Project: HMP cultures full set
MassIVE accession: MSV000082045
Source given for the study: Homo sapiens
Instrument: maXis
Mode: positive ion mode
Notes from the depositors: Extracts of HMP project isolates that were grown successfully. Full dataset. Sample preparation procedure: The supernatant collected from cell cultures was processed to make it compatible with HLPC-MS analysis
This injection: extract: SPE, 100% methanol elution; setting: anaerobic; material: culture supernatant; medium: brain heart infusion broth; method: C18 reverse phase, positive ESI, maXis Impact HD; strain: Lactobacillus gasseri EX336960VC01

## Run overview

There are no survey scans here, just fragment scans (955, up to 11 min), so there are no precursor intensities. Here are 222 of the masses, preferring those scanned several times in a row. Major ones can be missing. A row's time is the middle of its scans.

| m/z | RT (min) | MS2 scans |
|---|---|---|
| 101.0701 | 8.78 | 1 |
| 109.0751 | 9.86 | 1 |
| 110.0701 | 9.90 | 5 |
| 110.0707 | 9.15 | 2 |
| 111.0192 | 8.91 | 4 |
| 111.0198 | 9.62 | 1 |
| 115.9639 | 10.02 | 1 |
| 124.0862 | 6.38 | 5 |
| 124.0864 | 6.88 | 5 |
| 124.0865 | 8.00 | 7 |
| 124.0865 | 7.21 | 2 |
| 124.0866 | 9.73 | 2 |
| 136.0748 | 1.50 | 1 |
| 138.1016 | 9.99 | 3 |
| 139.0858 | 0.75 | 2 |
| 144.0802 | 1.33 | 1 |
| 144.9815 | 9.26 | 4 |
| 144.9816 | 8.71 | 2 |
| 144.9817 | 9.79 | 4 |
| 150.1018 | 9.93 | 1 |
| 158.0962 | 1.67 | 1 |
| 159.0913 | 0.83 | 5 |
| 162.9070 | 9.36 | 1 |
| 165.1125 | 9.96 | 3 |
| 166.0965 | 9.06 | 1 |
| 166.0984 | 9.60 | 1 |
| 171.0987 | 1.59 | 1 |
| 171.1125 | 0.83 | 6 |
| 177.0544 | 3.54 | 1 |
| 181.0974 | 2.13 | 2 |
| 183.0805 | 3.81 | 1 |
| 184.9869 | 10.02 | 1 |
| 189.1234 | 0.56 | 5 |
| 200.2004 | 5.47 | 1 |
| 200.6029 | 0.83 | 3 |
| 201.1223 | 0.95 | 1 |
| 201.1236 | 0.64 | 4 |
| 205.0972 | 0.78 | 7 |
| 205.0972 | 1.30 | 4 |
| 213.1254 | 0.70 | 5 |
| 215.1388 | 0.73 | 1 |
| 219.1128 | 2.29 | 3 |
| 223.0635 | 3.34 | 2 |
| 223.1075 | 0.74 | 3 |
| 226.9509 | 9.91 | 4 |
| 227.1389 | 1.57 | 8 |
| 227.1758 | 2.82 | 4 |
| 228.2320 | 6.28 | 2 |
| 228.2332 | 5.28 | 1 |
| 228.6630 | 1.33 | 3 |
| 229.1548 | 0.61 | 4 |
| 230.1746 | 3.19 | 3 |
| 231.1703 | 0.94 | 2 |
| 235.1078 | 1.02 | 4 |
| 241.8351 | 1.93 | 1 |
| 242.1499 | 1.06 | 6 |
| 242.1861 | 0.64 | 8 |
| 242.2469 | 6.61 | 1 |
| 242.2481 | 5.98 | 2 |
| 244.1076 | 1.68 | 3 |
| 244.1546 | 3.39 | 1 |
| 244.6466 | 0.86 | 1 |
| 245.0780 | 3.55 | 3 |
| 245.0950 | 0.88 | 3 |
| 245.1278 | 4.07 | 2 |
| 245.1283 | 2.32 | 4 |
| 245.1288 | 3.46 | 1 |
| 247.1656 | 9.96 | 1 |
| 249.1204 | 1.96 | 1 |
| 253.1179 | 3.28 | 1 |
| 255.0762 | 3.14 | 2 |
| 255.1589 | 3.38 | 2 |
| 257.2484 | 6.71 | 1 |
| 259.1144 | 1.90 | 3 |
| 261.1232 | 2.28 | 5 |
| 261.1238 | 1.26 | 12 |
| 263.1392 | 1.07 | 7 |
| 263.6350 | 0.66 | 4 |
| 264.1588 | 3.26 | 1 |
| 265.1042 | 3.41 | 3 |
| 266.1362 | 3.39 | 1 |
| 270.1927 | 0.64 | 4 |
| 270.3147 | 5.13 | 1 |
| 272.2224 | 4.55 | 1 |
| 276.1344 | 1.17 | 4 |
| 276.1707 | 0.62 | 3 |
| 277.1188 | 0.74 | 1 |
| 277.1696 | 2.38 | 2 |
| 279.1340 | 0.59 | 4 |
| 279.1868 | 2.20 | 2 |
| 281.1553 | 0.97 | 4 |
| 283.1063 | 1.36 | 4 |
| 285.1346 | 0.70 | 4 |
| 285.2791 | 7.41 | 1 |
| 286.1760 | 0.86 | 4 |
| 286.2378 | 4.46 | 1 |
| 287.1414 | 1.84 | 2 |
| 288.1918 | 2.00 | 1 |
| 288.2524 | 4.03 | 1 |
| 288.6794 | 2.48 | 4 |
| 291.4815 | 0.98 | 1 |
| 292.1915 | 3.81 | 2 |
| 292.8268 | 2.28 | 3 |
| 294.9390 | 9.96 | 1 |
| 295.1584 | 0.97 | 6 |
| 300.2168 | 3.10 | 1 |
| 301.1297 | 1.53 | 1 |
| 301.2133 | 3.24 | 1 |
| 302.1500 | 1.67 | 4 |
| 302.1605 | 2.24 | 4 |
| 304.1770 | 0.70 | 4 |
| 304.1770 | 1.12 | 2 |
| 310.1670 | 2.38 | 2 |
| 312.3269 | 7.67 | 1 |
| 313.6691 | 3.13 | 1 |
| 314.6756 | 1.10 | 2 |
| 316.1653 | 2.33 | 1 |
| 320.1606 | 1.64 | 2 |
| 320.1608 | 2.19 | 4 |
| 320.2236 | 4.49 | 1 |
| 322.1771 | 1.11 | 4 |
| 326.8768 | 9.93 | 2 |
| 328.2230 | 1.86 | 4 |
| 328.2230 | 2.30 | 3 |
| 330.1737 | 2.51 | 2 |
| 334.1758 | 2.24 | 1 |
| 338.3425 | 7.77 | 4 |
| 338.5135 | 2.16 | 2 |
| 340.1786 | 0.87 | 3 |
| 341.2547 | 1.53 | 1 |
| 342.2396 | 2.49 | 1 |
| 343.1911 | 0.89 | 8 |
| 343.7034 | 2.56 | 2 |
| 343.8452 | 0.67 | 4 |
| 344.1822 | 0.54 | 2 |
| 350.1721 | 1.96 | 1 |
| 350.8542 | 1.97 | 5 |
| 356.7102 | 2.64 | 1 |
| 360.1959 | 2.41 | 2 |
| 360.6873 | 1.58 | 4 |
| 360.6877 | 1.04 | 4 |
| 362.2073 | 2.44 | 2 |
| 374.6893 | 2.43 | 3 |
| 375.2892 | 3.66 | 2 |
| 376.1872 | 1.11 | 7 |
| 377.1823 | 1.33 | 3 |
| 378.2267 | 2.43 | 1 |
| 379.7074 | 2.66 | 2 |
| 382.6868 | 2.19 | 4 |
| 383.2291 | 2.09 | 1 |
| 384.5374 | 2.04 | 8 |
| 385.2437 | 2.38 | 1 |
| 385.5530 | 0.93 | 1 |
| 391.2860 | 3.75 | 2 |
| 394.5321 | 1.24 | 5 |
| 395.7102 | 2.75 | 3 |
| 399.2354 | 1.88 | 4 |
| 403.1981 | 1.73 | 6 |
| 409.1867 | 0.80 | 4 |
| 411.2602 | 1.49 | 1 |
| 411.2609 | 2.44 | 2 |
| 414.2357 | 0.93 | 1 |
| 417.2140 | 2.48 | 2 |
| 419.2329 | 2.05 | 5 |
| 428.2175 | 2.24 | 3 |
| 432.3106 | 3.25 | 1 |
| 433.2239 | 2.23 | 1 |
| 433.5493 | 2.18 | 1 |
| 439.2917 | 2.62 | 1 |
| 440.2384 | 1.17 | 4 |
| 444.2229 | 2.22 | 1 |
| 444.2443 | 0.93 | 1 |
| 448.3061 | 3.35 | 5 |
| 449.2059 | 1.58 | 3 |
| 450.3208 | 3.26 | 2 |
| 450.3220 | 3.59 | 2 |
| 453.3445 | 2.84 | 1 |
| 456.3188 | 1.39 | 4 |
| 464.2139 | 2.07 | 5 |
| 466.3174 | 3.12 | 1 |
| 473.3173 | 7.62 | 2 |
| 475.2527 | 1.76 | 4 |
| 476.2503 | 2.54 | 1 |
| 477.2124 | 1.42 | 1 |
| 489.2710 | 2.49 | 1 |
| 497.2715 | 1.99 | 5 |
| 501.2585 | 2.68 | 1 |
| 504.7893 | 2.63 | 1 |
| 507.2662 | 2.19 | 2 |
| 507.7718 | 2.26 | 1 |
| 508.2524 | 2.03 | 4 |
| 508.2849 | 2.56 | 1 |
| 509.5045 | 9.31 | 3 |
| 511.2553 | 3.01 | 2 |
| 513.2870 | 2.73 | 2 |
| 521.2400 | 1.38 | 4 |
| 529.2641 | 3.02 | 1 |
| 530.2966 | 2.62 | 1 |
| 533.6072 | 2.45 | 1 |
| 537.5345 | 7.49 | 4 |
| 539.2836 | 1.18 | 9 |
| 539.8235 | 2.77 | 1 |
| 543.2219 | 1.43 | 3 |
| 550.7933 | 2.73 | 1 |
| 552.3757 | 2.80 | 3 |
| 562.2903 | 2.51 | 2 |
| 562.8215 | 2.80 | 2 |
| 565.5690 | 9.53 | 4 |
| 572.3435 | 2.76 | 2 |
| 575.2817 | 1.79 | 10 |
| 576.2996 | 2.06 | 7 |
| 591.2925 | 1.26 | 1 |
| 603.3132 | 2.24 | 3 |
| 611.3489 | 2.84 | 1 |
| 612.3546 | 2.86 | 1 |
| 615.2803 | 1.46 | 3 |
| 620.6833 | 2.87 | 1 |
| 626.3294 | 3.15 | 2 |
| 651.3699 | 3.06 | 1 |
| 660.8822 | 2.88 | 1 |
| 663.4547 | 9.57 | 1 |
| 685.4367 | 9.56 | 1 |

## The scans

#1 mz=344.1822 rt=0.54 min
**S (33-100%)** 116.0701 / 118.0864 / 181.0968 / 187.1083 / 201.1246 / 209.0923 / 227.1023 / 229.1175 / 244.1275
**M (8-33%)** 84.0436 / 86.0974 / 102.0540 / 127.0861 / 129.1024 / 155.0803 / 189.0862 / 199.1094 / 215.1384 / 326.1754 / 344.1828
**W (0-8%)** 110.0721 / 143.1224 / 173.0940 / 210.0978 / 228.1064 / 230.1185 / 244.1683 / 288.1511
Tentatively Glu-Val-Pro, CC(C)C(NC(=O)C(N)CCC(=O)O)C(=O)N1CCCC1C(=O)O or a related isomer (C15H25N3O6, [M+H]+). Class: Carboxylic acids and derivatives.
Peak assignments: 344.1828 C15H26N3O6+ precursor; 244.1275 C10H18N3O4+; 229.1175 C10H17N2O4+; 227.1023 C10H15N2O4+; 215.1384 C10H19N2O3+; 209.0923 C10H13N2O3+; 201.1246 C12H15N3+•; 189.0862 C7H13N2O4+; 187.1083 C8H15N2O3+; 181.0968 C9H13N2O2+; 155.0803 C7H11N2O2+; 129.1024 C6H13N2O+; 127.0861 C6H11N2O+; 118.0864 C5H12NO2+; 116.0701 C5H10NO2+; 102.0540 C4H8NO2+; 84.0436 C4H6NO+

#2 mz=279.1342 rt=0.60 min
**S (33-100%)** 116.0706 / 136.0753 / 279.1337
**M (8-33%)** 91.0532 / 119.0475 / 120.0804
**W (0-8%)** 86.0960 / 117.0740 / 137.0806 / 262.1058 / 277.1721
Putatively tyrosyl-proline (C14H18N2O4, [M+H]+): NC(Cc1ccc(O)cc1)C(=O)N1CCCC1C(=O)O. Class: Organic acids and derivatives > Carboxylic acids and derivatives.
Peak assignments: 279.1337 C14H19N2O4+ precursor; 262.1058 C14H16NO4+; 136.0753 C8H10NO+ tyrosine immonium; 119.0475 C8H7O+; 116.0706 C5H10NO2+; 91.0532 C7H7+ benzyl/tropylium; 86.0960 C5H12N+

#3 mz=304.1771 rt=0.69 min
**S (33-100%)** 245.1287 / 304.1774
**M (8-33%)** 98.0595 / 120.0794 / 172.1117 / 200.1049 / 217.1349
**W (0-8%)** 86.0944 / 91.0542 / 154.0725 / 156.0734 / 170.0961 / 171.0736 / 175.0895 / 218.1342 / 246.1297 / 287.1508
Likely N=C(N)NCCCC1NC(=O)C(Cc2ccccc2)NC1=O or a close isomer (C15H21N5O2, [M+H]+). Class: Carboxylic acids and derivatives.
Peak assignments: 304.1774 C15H22N5O2+ precursor; 287.1508 C15H19N4O2+; 245.1287 C14H17N2O2+; 172.1117 C12H14N+; 170.0961 C12H12N+; 154.0725 C5H8N5O+; 98.0595 C5H8NO+; 91.0542 C7H7+

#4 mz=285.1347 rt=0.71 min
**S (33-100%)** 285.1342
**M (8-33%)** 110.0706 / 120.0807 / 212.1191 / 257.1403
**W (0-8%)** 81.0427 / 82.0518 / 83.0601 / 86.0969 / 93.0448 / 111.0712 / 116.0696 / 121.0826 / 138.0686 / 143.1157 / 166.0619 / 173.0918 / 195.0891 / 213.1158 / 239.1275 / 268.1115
Tentatively CYCLO(-HIS-PHE), O=C1NC(Cc2cnc[nH]2)C(=O)NC1Cc1ccccc1 or a related isomer (C15H16N4O2, [M+H]+). Class: Carboxylic acids and derivatives.
Peak assignments: 285.1342 C15H17N4O2+ precursor; 257.1403 C14H17N4O+; 239.1275 C14H15N4+; 116.0696 C5H10NO2+; 110.0706 C5H8N3+; 93.0448 C5H5N2+; 86.0969 C5H12N+; 83.0601 C4H7N2+

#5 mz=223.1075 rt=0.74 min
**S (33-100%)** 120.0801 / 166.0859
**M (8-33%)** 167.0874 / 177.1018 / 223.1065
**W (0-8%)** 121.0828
[M+H]+ of Glycyl-L-phenylalanine (C11H14N2O3); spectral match. NCC(=O)NC(Cc1ccccc1)C(=O)O.
Peak assignments: 223.1065 C11H15N2O3+ precursor; 177.1018 C10H13N2O+; 166.0859 C9H12NO2+

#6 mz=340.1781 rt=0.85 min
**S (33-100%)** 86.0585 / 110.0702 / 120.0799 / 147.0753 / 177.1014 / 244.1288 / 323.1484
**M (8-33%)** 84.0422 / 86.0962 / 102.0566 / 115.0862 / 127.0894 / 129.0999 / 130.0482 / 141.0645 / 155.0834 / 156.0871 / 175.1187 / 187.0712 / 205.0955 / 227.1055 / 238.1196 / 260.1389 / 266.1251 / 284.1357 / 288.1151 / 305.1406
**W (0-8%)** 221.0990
Likely Alogliptin, Cn1c(=O)cc(N2CCCC(N)C2)n(Cc2ccccc2C#N)c1=O or a close isomer (C18H21N5O2, [M+H]+). This scan alone may not settle the call.
Peak assignments: 323.1484 C18H19N4O2+; 305.1406 C18H17N4O+; 260.1389 C14H18N3O2+; 238.1196 C14H14N4+•; 227.1055 C15H15O2+; 205.0955 C11H13N2O2+; 177.1014 C10H13N2O+; 175.1187 C6H15N4O2+; 141.0645 C6H9N2O2+; 115.0862 C5H11N2O+; 110.0702 C5H8N3+; 86.0962 C5H12N+
Possible structures for C18H21N5O2 [M+H]+ (probability): Alogliptin, Cn1c(=O)cc(N2CCCC(N)C2)n(Cc2ccccc2C#N)c1=O 0.44; none of these 0.56

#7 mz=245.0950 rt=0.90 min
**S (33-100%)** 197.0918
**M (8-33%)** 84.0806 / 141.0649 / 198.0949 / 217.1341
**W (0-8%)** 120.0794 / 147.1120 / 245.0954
Tentatively CSCCC1NC(=O)C2CC(O)CN2C1=O or a related isomer (C10H16N2O3S, [M+H]+). Class: Carboxylic acids and derivatives.
Peak assignments: 245.0954 C10H17N2O3S+ precursor; 197.0918 C9H13N2O3+; 147.1120 C6H15N2O2+; 141.0649 C6H9N2O2+; 84.0806 C5H10N+

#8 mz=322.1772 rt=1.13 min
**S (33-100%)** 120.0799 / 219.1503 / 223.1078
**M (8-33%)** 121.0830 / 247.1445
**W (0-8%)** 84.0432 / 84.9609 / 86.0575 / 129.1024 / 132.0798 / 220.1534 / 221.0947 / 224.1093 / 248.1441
Likely Val-Phe-Gly, CC(C)C(N)C(=O)NC(Cc1ccccc1)C(=O)NCC(=O)O or a close isomer (C16H23N3O4, [M+H]+). Class: Polypeptides.
Peak assignments: 247.1445 C14H19N2O2+; 223.1078 C11H15N2O3+; 132.0798 C9H10N+; 129.1024 C6H13N2O+; 84.0432 C4H6NO+

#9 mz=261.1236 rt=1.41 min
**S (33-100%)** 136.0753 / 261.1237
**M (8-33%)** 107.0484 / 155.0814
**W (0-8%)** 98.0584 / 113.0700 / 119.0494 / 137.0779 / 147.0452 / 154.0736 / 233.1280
C14H16N2O3, [M+H]+: cyclo(tyrosyl-prolyl) or an isomer (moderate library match). O=C1C(Cc2ccc(O)cc2)N=C(O)C2CCCN12. Belongs to Organic acids and derivatives > Carboxylic acids and derivatives.
Peak assignments: 261.1237 C14H17N2O3+ precursor; 233.1280 C13H17N2O2+; 155.0814 C7H11N2O2+; 154.0736 C7H10N2O2+•; 136.0753 C8H10NO+; 119.0494 C8H7O+; 113.0700 C5H9N2O+; 107.0484 C7H7O+

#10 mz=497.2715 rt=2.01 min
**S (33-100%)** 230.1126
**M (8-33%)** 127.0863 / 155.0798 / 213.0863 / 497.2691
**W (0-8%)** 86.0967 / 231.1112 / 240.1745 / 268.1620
Tentatively CCC(C)C(NC(=O)C1CCCN1C(=O)CN)C(=O)N1CCCC1C(=O)NC(CC(N)=O)C(=O)O or a related isomer (C22H36N6O7, [M+H]+). Class: Polypeptides.
Peak assignments: 497.2691 C22H37N6O7+ precursor; 240.1745 C17H22N+; 231.1112 C13H15N2O2+; 230.1126 C9H16N3O4+; 127.0863 C6H11N2O+; 86.0967 C5H12N+

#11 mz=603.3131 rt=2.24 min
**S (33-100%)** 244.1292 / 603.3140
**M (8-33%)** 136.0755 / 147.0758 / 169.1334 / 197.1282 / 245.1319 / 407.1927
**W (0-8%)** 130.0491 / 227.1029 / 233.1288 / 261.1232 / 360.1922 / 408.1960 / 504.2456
Likely CC(C)C(N)C(=O)N1CCCC1C(=O)NC(Cc1ccc(O)cc1)C(=O)N1CCCC1C(=O)NC(CCC(N)=O)C(=O)O or a close isomer (C29H42N6O8, [M+H]+). Class: Polypeptides.
Peak assignments: 603.3140 C29H43N6O8+ precursor; 504.2456 C24H34N5O7+; 261.1232 C14H17N2O3+; 244.1292 C10H18N3O4+; 233.1288 C13H17N2O2+; 197.1282 C10H17N2O2+; 169.1334 C9H17N2O+; 147.0758 C5H11N2O3+; 136.0755 C8H10NO+; 130.0491 C5H8NO3+

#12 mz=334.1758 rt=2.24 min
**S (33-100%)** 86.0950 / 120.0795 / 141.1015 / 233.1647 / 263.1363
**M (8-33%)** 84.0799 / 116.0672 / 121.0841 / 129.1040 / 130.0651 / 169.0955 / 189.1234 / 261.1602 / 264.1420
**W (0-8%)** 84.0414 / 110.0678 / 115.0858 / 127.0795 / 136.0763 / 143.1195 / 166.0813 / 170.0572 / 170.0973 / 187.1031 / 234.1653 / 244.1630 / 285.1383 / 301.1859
Tentatively Ala-Pro-Phe, CC(N)C(=O)N1CCCC1C(=O)NC(Cc1ccccc1)C(=O)O or a related isomer (C17H23N3O4, [M+H]+). Class: Polypeptides.
Peak assignments: 263.1363 C14H19N2O3+; 261.1602 C15H21N2O2+; 233.1647 C14H21N2O+; 189.1234 C8H17N2O3+; 169.0955 C8H13N2O2+; 166.0813 C4H12N3O4+; 141.1015 C7H13N2O+; 136.0763 C8H10NO+; 130.0651 C9H8N+; 115.0858 C5H11N2O+; 86.0950 C5H12N+; 84.0799 C5H10N+

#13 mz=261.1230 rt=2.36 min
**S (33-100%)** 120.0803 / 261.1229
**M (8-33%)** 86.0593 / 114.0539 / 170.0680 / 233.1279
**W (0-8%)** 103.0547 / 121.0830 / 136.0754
[M+H]+ of C14H16N2O3. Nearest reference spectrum cyclo(Phe-4-Hyp), C1C(O)CN2C(=O)C(Cc3ccccc3)NC(=O)C12; the fit is partial, so an isomer is as likely.
Peak assignments: 261.1229 C14H17N2O3+ precursor; 233.1279 C13H17N2O2+; 170.0680 C7H10N2O3+•; 114.0539 C5H8NO2+; 103.0547 C8H7+

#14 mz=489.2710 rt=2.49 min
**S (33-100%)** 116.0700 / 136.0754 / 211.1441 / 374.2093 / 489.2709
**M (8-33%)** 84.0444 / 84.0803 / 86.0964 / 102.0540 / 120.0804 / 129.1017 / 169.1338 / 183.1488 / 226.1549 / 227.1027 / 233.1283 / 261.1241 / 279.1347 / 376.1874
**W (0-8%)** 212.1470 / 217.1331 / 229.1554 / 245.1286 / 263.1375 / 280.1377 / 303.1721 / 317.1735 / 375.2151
Tentatively CC(C)CC(N)C(=O)N1CCCC1C(=O)NC(Cc1ccc(O)cc1)C(=O)N1CCCC1C(=O)O or a related isomer (C25H36N4O6, [M+H]+). Class: Polypeptides.
Peak assignments: 489.2709 C25H37N4O6+ precursor; 317.1735 C19H25O4+; 303.1721 C22H23O+; 279.1347 C14H19N2O4+; 263.1375 C14H19N2O3+; 261.1241 C14H17N2O3+; 245.1286 C14H17N2O2+; 233.1283 C13H17N2O2+; 229.1554 C11H21N2O3+; 227.1027 C10H15N2O4+; 226.1549 C11H20N3O2+; 217.1331 C13H17N2O+; 211.1441 C11H19N2O2+; 183.1488 C10H19N2O+; 169.1338 C9H17N2O+; 136.0754 C8H10NO+; 129.1017 C6H13N2O+; 116.0700 C5H10NO2+; 102.0540 C4H8NO2+; 86.0964 C5H12N+; 84.0803 C5H10N+; 84.0444 C4H6NO+
Possible structures for C25H36N4O6 [M+H]+ (probability): CC(C)CC(N)C(=O)N1CCCC1C(=O)NC(Cc1ccc(O)cc1)C(=O)N1CCCC1C(=O)O 0.21; CCC(C)C(N)C(=O)N1CCCC1C(=O)NC(Cc1ccc(O)cc1)C(=O)N1CCCC1C(=O)O (in silico) 0.04; none of these 0.75

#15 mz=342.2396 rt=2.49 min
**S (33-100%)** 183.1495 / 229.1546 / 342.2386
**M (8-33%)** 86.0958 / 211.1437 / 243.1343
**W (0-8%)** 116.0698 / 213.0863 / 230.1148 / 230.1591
C17H31N3O4, [M+H]+: diprotin A or an isomer (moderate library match). CCC(C)C(N)C(=O)N1CCCC1C(=O)NC(C(=O)O)C(C)CC. (Organic acids and derivatives > Carboxylic acids and derivatives).
Peak assignments: 342.2386 C17H32N3O4+ precursor; 229.1546 C11H21N2O3+; 211.1437 C11H19N2O2+; 183.1495 C10H19N2O+; 86.0958 C5H12N+

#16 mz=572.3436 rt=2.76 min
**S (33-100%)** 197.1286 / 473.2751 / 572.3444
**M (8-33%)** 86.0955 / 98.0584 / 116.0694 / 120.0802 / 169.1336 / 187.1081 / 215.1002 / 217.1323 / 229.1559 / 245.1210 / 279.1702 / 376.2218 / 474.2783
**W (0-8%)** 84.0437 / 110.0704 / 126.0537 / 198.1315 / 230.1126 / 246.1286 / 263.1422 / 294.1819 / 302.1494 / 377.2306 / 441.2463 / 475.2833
Tentatively CC(C)CC(NC(=O)C(Cc1ccccc1)NC(=O)C1CCCN1C(=O)C1CCCN1C(=O)C(N)C(C)C)C(=O)O or a related isomer (C30H45N5O6, [M+H]+). Class: Polypeptides.
Peak assignments: 572.3444 C30H46N5O6+ precursor; 473.2751 C25H37N4O5+; 441.2463 C24H33N4O4+; 376.2218 C20H30N3O4+; 302.1494 C16H20N3O3+; 279.1702 C15H23N2O3+; 263.1422 C19H19O+; 246.1286 C18H16N+; 230.1126 C9H16N3O4+; 229.1559 C14H19N3+•; 217.1323 C13H17N2O+; 197.1286 C10H17N2O2+; 187.1081 C8H15N2O3+; 169.1336 C9H17N2O+; 126.0537 C6H8NO2+; 116.0694 C5H10NO2+; 110.0704 C5H8N3+; 86.0955 C5H12N+; 84.0437 C4H6NO+

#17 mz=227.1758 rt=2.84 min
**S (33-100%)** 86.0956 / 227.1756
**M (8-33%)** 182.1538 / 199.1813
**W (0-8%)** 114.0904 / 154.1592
Tentatively Cyclo(L-leucyl-leucyl), CC(C)CC1NC(=O)C(CC(C)C)NC1=O or a related isomer (C12H22N2O2, [M+H]+). Class: Carboxylic acids and derivatives.
Peak assignments: 227.1756 C12H23N2O2+ precursor; 199.1813 C11H23N2O+; 182.1538 C11H20NO+; 154.1592 C10H20N+; 114.0904 C6H12NO+; 86.0956 C5H12N+

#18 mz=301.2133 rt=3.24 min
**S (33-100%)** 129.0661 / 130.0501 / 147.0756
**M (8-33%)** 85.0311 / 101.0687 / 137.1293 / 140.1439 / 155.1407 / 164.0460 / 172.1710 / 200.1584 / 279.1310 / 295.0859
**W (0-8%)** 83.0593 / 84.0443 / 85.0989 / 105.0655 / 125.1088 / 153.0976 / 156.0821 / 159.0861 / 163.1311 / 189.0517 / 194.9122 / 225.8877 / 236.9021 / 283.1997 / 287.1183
Tentatively Gln-C10:0, CCCCCCCCCC(=O)NC(CCC(N)=O)C(=O)O or a related isomer (C15H28N2O4, [M+H]+). Class: Carboxylic acids and derivatives. This scan alone may not settle the call.
Peak assignments: 283.1997 C15H27N2O3+; 163.1311 C8H19O3+; 147.0756 C5H11N2O3+; 140.1439 C9H18N+; 130.0501 C5H8NO3+; 129.0661 C5H9N2O2+; 105.0655 C3H9N2O2+; 84.0443 C4H6NO+; 83.0593 C4H7N2+
Possible structures for C15H28N2O4 [M+H]+ (probability): Gln-C10:0, CCCCCCCCCC(=O)NC(CCC(N)=O)C(=O)O 0.20; none of these 0.80

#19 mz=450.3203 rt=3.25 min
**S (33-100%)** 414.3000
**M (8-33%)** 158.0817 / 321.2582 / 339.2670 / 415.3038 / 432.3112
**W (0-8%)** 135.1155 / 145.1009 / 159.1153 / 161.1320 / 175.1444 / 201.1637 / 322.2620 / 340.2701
C26H43NO5, [M+H]+: Glycoursodeoxycholic acid or an isomer (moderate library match). CC(CCC(=O)NCC(=O)O)C1CCC2C3C(O)CC4CC(O)CCC4(C)C3CCC12C Ambiguous: glycodeoxycholic acid (CC(CCC(=O)NCC(=O)O)C1CCC2C3CCC4CC(O)CCC4(C)C3CC(O)C12C) fits too.
Peak assignments: 432.3112 C26H42NO4+; 414.3000 C26H40NO3+; 339.2670 C24H35O+; 321.2582 C24H33+; 201.1637 C15H21+; 161.1320 C12H17+; 158.0817 C7H12NO3+; 135.1155 C10H15+

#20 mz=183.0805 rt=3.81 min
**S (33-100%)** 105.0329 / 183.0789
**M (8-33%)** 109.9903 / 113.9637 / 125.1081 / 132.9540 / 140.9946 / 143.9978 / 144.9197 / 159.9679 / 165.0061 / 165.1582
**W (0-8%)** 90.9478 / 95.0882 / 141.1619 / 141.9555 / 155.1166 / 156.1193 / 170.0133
Tentatively Benzophenone, O=C(c1ccccc1)c1ccccc1 or a related isomer (C13H10O, [M+H]+). Class: Benzene and substituted derivatives.
Peak assignments: 183.0789 C13H11O+ precursor; 105.0329 C7H5O+
Possible structures for C13H10O [M+H]+ (probability): Benzophenone, O=C(c1ccccc1)c1ccccc1 0.43; Atractylodin, CC=CC#CC#CC=Cc1ccco1 0.04; none of these 0.53

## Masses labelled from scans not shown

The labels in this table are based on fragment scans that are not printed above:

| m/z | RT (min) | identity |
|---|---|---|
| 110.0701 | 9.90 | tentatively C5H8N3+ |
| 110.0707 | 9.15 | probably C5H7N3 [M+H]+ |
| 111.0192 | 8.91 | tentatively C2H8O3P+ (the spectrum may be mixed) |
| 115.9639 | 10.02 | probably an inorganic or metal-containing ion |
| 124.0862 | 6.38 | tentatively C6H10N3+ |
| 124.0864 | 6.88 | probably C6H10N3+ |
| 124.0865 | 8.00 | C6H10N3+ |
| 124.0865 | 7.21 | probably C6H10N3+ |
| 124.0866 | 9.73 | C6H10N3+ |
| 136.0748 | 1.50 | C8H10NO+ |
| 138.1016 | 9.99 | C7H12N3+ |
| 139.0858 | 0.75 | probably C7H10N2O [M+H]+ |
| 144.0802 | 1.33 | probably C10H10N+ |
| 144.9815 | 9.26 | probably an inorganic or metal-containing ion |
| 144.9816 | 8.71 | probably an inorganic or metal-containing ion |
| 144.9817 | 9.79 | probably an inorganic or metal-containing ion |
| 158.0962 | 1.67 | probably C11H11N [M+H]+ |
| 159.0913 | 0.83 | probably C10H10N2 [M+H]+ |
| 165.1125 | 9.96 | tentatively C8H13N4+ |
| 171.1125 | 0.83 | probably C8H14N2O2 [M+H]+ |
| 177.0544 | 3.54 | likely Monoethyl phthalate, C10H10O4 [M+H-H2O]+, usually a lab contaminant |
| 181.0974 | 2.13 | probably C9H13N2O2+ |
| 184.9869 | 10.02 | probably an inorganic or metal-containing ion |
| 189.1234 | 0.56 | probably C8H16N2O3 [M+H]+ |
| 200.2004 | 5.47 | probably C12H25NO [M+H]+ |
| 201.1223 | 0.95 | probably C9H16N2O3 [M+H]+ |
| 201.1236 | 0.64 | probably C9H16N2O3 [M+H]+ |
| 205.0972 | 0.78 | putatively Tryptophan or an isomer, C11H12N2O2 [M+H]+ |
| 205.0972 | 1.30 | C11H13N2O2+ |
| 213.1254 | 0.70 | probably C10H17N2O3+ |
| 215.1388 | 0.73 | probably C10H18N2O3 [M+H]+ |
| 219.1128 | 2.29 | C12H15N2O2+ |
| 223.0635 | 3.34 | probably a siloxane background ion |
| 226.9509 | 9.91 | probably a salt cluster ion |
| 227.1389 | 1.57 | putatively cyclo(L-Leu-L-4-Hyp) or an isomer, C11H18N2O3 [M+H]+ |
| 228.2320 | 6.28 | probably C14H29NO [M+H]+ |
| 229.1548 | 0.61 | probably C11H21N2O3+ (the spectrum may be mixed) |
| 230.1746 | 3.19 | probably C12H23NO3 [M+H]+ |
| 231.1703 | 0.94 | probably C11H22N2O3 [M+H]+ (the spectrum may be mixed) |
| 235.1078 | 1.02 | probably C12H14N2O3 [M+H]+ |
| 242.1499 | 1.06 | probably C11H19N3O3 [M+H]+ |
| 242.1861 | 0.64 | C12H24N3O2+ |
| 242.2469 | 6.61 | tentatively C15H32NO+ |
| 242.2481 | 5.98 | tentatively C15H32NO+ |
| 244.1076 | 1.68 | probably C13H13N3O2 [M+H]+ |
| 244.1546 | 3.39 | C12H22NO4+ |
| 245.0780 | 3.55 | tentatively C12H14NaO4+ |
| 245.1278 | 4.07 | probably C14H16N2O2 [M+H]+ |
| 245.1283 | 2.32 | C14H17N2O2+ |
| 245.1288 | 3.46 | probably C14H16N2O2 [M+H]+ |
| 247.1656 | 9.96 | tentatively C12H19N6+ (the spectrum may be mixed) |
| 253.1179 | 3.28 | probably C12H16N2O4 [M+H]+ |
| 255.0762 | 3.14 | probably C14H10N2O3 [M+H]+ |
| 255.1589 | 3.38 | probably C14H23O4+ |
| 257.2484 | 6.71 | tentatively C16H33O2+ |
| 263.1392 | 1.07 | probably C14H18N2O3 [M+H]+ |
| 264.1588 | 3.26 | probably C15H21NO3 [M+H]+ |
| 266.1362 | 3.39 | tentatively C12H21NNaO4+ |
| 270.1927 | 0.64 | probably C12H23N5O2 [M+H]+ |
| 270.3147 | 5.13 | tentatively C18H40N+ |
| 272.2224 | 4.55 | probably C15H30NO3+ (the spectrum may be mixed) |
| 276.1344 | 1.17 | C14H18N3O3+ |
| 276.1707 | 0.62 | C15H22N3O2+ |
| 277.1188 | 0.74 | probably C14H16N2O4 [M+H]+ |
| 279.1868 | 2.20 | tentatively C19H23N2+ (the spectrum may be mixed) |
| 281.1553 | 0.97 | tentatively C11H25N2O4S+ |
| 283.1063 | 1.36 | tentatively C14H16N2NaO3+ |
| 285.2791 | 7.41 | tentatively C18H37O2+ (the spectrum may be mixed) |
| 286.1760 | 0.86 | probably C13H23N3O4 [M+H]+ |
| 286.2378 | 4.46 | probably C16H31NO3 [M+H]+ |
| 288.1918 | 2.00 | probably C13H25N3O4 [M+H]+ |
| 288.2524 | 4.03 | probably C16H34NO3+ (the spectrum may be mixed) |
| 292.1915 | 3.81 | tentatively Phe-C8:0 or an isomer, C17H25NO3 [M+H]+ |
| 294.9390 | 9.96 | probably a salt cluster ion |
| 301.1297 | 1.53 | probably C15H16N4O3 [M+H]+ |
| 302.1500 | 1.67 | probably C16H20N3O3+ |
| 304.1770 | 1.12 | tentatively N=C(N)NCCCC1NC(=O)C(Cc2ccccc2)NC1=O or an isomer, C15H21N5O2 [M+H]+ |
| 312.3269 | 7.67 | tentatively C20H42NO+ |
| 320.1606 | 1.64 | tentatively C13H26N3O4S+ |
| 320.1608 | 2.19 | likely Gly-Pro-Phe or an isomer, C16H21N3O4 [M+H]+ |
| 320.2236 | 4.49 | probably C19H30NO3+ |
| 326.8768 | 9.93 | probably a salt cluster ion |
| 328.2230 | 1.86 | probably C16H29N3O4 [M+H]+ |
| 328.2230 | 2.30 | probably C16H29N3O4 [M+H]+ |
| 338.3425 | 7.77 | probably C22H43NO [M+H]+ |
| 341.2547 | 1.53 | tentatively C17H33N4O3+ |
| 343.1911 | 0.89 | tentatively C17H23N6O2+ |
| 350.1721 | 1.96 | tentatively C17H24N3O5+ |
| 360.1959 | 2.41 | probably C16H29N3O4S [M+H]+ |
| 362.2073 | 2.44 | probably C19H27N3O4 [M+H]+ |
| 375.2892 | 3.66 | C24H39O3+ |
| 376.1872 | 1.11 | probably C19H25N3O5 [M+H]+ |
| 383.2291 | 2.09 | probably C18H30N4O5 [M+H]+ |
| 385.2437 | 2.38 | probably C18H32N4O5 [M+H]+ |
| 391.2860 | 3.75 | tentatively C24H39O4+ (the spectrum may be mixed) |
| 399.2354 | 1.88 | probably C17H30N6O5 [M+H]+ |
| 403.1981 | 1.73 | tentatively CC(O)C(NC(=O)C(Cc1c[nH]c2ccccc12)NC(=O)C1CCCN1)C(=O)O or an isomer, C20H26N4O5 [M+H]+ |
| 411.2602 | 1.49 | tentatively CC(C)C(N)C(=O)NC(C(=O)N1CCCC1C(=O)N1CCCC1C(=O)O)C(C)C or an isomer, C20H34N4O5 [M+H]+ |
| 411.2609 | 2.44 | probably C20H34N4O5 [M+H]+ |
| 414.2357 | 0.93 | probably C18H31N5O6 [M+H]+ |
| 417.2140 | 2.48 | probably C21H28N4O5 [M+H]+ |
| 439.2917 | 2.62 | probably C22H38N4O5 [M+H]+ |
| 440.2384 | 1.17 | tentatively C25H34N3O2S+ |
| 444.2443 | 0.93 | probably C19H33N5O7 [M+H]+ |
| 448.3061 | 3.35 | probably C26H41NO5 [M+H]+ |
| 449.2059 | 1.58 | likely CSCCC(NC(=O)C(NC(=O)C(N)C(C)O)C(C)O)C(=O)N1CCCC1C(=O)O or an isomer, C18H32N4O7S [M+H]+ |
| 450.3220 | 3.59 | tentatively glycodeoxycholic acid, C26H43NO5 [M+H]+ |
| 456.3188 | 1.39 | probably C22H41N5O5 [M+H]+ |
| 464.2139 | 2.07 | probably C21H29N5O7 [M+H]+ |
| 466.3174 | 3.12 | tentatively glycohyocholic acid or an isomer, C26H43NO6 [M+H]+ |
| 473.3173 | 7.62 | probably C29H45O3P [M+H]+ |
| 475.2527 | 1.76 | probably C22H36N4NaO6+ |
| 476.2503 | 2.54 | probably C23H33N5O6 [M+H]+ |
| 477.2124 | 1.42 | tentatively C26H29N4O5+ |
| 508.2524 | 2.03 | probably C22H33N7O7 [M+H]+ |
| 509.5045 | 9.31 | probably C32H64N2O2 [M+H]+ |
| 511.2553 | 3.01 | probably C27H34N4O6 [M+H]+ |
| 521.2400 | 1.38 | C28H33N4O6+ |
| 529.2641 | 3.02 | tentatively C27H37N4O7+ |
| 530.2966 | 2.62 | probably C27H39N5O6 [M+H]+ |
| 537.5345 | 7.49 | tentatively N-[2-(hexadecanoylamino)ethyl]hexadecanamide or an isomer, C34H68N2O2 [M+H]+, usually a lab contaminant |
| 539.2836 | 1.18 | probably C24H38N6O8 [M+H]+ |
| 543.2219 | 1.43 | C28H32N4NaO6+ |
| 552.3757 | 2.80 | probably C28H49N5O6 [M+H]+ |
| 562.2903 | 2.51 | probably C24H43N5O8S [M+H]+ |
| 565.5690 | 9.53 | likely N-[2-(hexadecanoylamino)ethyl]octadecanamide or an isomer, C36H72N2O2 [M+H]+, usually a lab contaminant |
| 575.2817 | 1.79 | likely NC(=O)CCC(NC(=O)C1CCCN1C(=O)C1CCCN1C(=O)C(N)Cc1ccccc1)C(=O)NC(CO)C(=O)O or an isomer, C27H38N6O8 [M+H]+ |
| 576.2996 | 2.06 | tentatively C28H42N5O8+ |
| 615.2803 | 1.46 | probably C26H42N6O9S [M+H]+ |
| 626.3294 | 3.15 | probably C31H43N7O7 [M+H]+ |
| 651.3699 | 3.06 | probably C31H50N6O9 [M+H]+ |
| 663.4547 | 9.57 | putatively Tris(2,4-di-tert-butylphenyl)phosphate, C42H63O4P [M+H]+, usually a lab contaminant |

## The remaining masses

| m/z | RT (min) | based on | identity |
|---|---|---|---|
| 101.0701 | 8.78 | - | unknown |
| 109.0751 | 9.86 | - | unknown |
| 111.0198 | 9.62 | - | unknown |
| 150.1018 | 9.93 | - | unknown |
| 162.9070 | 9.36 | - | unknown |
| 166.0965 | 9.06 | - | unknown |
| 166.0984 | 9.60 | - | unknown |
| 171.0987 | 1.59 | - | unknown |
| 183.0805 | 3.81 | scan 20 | tentatively Benzophenone or an isomer, C13H10O [M+H]+, usually a lab contaminant |
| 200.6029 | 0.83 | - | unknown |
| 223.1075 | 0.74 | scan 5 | putatively Glycyl-L-phenylalanine, C11H14N2O3 [M+H]+ |
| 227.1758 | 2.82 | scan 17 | tentatively Cyclo(L-leucyl-leucyl) or an isomer, C12H22N2O2 [M+H]+ |
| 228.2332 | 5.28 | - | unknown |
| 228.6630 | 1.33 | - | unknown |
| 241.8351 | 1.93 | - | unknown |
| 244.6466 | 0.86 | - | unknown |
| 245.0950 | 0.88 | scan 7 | tentatively CSCCC1NC(=O)C2CC(O)CN2C1=O or an isomer, C10H16N2O3S [M+H]+ |
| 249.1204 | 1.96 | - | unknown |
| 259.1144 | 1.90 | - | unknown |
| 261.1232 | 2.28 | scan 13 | tentatively cyclo(Phe-4-Hyp) or an isomer, C14H16N2O3 [M+H]+ |
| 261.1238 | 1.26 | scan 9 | tentatively cyclo(tyrosyl-prolyl) or an isomer, C14H16N2O3 [M+H]+ |
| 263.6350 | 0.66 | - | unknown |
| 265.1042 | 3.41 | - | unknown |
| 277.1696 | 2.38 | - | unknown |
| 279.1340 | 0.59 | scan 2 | putatively tyrosyl-proline, C14H18N2O4 [M+H]+ |
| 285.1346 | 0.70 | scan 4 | tentatively CYCLO(-HIS-PHE) or an isomer, C15H16N4O2 [M+H]+ |
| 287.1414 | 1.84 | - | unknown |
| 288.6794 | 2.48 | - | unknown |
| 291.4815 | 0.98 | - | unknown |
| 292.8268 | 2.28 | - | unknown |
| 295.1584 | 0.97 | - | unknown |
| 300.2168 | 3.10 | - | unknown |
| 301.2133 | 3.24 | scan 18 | tentatively Gln-C10:0 or an isomer, C15H28N2O4 [M+H]+ |
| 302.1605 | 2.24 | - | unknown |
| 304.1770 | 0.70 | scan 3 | likely N=C(N)NCCCC1NC(=O)C(Cc2ccccc2)NC1=O or an isomer, C15H21N5O2 [M+H]+ |
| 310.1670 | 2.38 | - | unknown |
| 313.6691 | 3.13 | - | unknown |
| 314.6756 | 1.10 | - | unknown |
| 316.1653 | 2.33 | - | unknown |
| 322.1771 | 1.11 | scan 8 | likely Val-Phe-Gly or an isomer, C16H23N3O4 [M+H]+ |
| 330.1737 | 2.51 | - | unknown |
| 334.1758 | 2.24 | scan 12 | tentatively Ala-Pro-Phe or an isomer, C17H23N3O4 [M+H]+ |
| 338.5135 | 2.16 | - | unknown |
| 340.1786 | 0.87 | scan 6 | likely Alogliptin or an isomer, C18H21N5O2 [M+H]+ |
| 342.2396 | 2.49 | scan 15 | tentatively diprotin A or an isomer, C17H31N3O4 [M+H]+ |
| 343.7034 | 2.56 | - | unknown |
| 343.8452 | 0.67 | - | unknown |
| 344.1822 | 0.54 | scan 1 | tentatively Glu-Val-Pro or an isomer, C15H25N3O6 [M+H]+ |
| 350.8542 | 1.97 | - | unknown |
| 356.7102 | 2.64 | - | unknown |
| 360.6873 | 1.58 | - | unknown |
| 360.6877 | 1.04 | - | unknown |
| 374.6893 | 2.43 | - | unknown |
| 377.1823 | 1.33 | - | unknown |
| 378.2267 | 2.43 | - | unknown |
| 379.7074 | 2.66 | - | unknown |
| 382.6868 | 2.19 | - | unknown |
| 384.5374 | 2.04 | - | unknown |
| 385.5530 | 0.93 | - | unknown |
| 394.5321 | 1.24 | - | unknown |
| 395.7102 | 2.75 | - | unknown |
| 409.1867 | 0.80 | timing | probably [2M+H]+ of the molecule that gives 205.0972 (putatively Tryptophan or an isomer) |
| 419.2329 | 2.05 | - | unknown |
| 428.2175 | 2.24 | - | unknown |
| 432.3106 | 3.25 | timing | probably [M+H-H2O]+ of the molecule that gives 450.3208 (tentatively Glycoursodeoxycholic acid or an isomer) |
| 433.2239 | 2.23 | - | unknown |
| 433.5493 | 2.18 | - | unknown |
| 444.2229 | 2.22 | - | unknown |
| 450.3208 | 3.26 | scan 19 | tentatively Glycoursodeoxycholic acid or an isomer, C26H43NO5 [M+H]+ |
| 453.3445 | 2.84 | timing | probably [2M+H]+ of the molecule that gives 227.1758 (tentatively Cyclo(L-leucyl-leucyl) or an isomer) |
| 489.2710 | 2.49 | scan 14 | tentatively CC(C)CC(N)C(=O)N1CCCC1C(=O)NC(Cc1ccc(O)cc1)C(=O)N1CCCC1C(=O)O or an isomer, C25H36N4O6 [M+H]+ |
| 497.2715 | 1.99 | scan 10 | tentatively CCC(C)C(NC(=O)C1CCCN1C(=O)CN)C(=O)N1CCCC1C(=O)NC(CC(N)=O)C(=O)O or an isomer, C22H36N6O7 [M+H]+ |
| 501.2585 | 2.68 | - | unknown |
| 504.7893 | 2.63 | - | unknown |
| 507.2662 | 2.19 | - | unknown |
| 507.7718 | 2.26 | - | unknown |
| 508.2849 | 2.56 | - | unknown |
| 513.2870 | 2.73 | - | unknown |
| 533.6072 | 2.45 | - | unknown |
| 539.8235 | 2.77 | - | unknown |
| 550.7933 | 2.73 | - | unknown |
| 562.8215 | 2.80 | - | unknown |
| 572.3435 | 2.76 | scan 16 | tentatively CC(C)CC(NC(=O)C(Cc1ccccc1)NC(=O)C1CCCN1C(=O)C1CCCN1C(=O)C(N)C(C)C)C(=O)O or an isomer, C30H45N5O6 [M+H]+ |
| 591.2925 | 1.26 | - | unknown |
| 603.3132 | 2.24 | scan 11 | likely CC(C)C(N)C(=O)N1CCCC1C(=O)NC(Cc1ccc(O)cc1)C(=O)N1CCCC1C(=O)NC(CCC(N)=O)C(=O)O or an isomer, C29H42N6O8 [M+H]+ |
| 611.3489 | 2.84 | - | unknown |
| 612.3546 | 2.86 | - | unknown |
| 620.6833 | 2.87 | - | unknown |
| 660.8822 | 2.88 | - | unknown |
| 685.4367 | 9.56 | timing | probably [M+Na]+ of the molecule that gives 663.4547 (putatively Tris(2,4-di-tert-butylphenyl)phosphate), usually a lab contaminant |

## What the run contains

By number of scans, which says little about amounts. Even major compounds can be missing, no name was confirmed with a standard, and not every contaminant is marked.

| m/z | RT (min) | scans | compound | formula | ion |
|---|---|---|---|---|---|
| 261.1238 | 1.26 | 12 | tentatively cyclo(tyrosyl-prolyl) or an isomer | C14H16N2O3 | [M+H]+ |
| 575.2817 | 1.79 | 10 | likely NC(=O)CCC(NC(=O)C1CCCN1C(=O)C1CCCN1C(=O)C(N)Cc1ccccc1)C(=O)NC(CO)C(=O)O or an isomer | C27H38N6O8 | [M+H]+ |
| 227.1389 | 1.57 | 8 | putatively cyclo(L-Leu-L-4-Hyp) or an isomer | C11H18N2O3 | [M+H]+ |
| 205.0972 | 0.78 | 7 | putatively Tryptophan or an isomer | C11H12N2O2 | [M+H]+ |
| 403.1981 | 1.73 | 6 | tentatively CC(O)C(NC(=O)C(Cc1c[nH]c2ccccc12)NC(=O)C1CCCN1)C(=O)O or an isomer | C20H26N4O5 | [M+H]+ |
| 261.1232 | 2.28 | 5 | tentatively cyclo(Phe-4-Hyp) or an isomer | C14H16N2O3 | [M+H]+ |
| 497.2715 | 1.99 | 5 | tentatively CCC(C)C(NC(=O)C1CCCN1C(=O)CN)C(=O)N1CCCC1C(=O)NC(CC(N)=O)C(=O)O or an isomer | C22H36N6O7 | [M+H]+ |
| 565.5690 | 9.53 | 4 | likely N-[2-(hexadecanoylamino)ethyl]octadecanamide or an isomer, usually a lab contaminant | C36H72N2O2 | [M+H]+ |
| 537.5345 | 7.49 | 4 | tentatively N-[2-(hexadecanoylamino)ethyl]hexadecanamide or an isomer, usually a lab contaminant | C34H68N2O2 | [M+H]+ |
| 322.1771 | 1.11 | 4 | likely Val-Phe-Gly or an isomer | C16H23N3O4 | [M+H]+ |
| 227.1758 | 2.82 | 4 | tentatively Cyclo(L-leucyl-leucyl) or an isomer | C12H22N2O2 | [M+H]+ |
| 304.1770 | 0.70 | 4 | likely N=C(N)NCCCC1NC(=O)C(Cc2ccccc2)NC1=O or an isomer | C15H21N5O2 | [M+H]+ |
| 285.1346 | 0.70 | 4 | tentatively CYCLO(-HIS-PHE) or an isomer | C15H16N4O2 | [M+H]+ |
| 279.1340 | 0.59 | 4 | putatively tyrosyl-proline | C14H18N2O4 | [M+H]+ |
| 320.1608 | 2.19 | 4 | likely Gly-Pro-Phe or an isomer | C16H21N3O4 | [M+H]+ |
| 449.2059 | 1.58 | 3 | likely CSCCC(NC(=O)C(NC(=O)C(N)C(C)O)C(C)O)C(=O)N1CCCC1C(=O)O or an isomer | C18H32N4O7S | [M+H]+ |
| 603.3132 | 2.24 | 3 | likely CC(C)C(N)C(=O)N1CCCC1C(=O)NC(Cc1ccc(O)cc1)C(=O)N1CCCC1C(=O)NC(CCC(N)=O)C(=O)O or an isomer | C29H42N6O8 | [M+H]+ |
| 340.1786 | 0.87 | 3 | likely Alogliptin or an isomer | C18H21N5O2 | [M+H]+ |
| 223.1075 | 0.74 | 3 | putatively Glycyl-L-phenylalanine | C11H14N2O3 | [M+H]+ |
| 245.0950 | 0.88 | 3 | tentatively CSCCC1NC(=O)C2CC(O)CN2C1=O or an isomer | C10H16N2O3S | [M+H]+ |
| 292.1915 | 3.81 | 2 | tentatively Phe-C8:0 or an isomer | C17H25NO3 | [M+H]+ |
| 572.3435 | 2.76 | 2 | tentatively CC(C)CC(NC(=O)C(Cc1ccccc1)NC(=O)C1CCCN1C(=O)C1CCCN1C(=O)C(N)C(C)C)C(=O)O or an isomer | C30H45N5O6 | [M+H]+ |
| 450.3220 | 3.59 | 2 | tentatively glycodeoxycholic acid | C26H43NO5 | [M+H]+ |
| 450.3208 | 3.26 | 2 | tentatively Glycoursodeoxycholic acid or an isomer | C26H43NO5 | [M+H]+ |
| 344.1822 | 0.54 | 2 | tentatively Glu-Val-Pro or an isomer | C15H25N3O6 | [M+H]+ |
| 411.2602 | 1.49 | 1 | tentatively CC(C)C(N)C(=O)NC(C(=O)N1CCCC1C(=O)N1CCCC1C(=O)O)C(C)C or an isomer | C20H34N4O5 | [M+H]+ |
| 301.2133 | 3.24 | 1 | tentatively Gln-C10:0 or an isomer | C15H28N2O4 | [M+H]+ |
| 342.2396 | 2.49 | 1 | tentatively diprotin A or an isomer | C17H31N3O4 | [M+H]+ |
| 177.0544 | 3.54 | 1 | likely Monoethyl phthalate, usually a lab contaminant | C10H10O4 | [M+H-H2O]+ |
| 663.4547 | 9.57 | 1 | putatively Tris(2,4-di-tert-butylphenyl)phosphate, usually a lab contaminant | C42H63O4P | [M+H]+ |
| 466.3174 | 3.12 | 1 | tentatively glycohyocholic acid or an isomer | C26H43NO6 | [M+H]+ |
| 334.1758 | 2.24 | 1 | tentatively Ala-Pro-Phe or an isomer | C17H23N3O4 | [M+H]+ |
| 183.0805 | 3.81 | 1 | tentatively Benzophenone or an isomer, usually a lab contaminant | C13H10O | [M+H]+ |
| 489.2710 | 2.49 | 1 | tentatively CC(C)CC(N)C(=O)N1CCCC1C(=O)NC(Cc1ccc(O)cc1)C(=O)N1CCCC1C(=O)O or an isomer | C25H36N4O6 | [M+H]+ |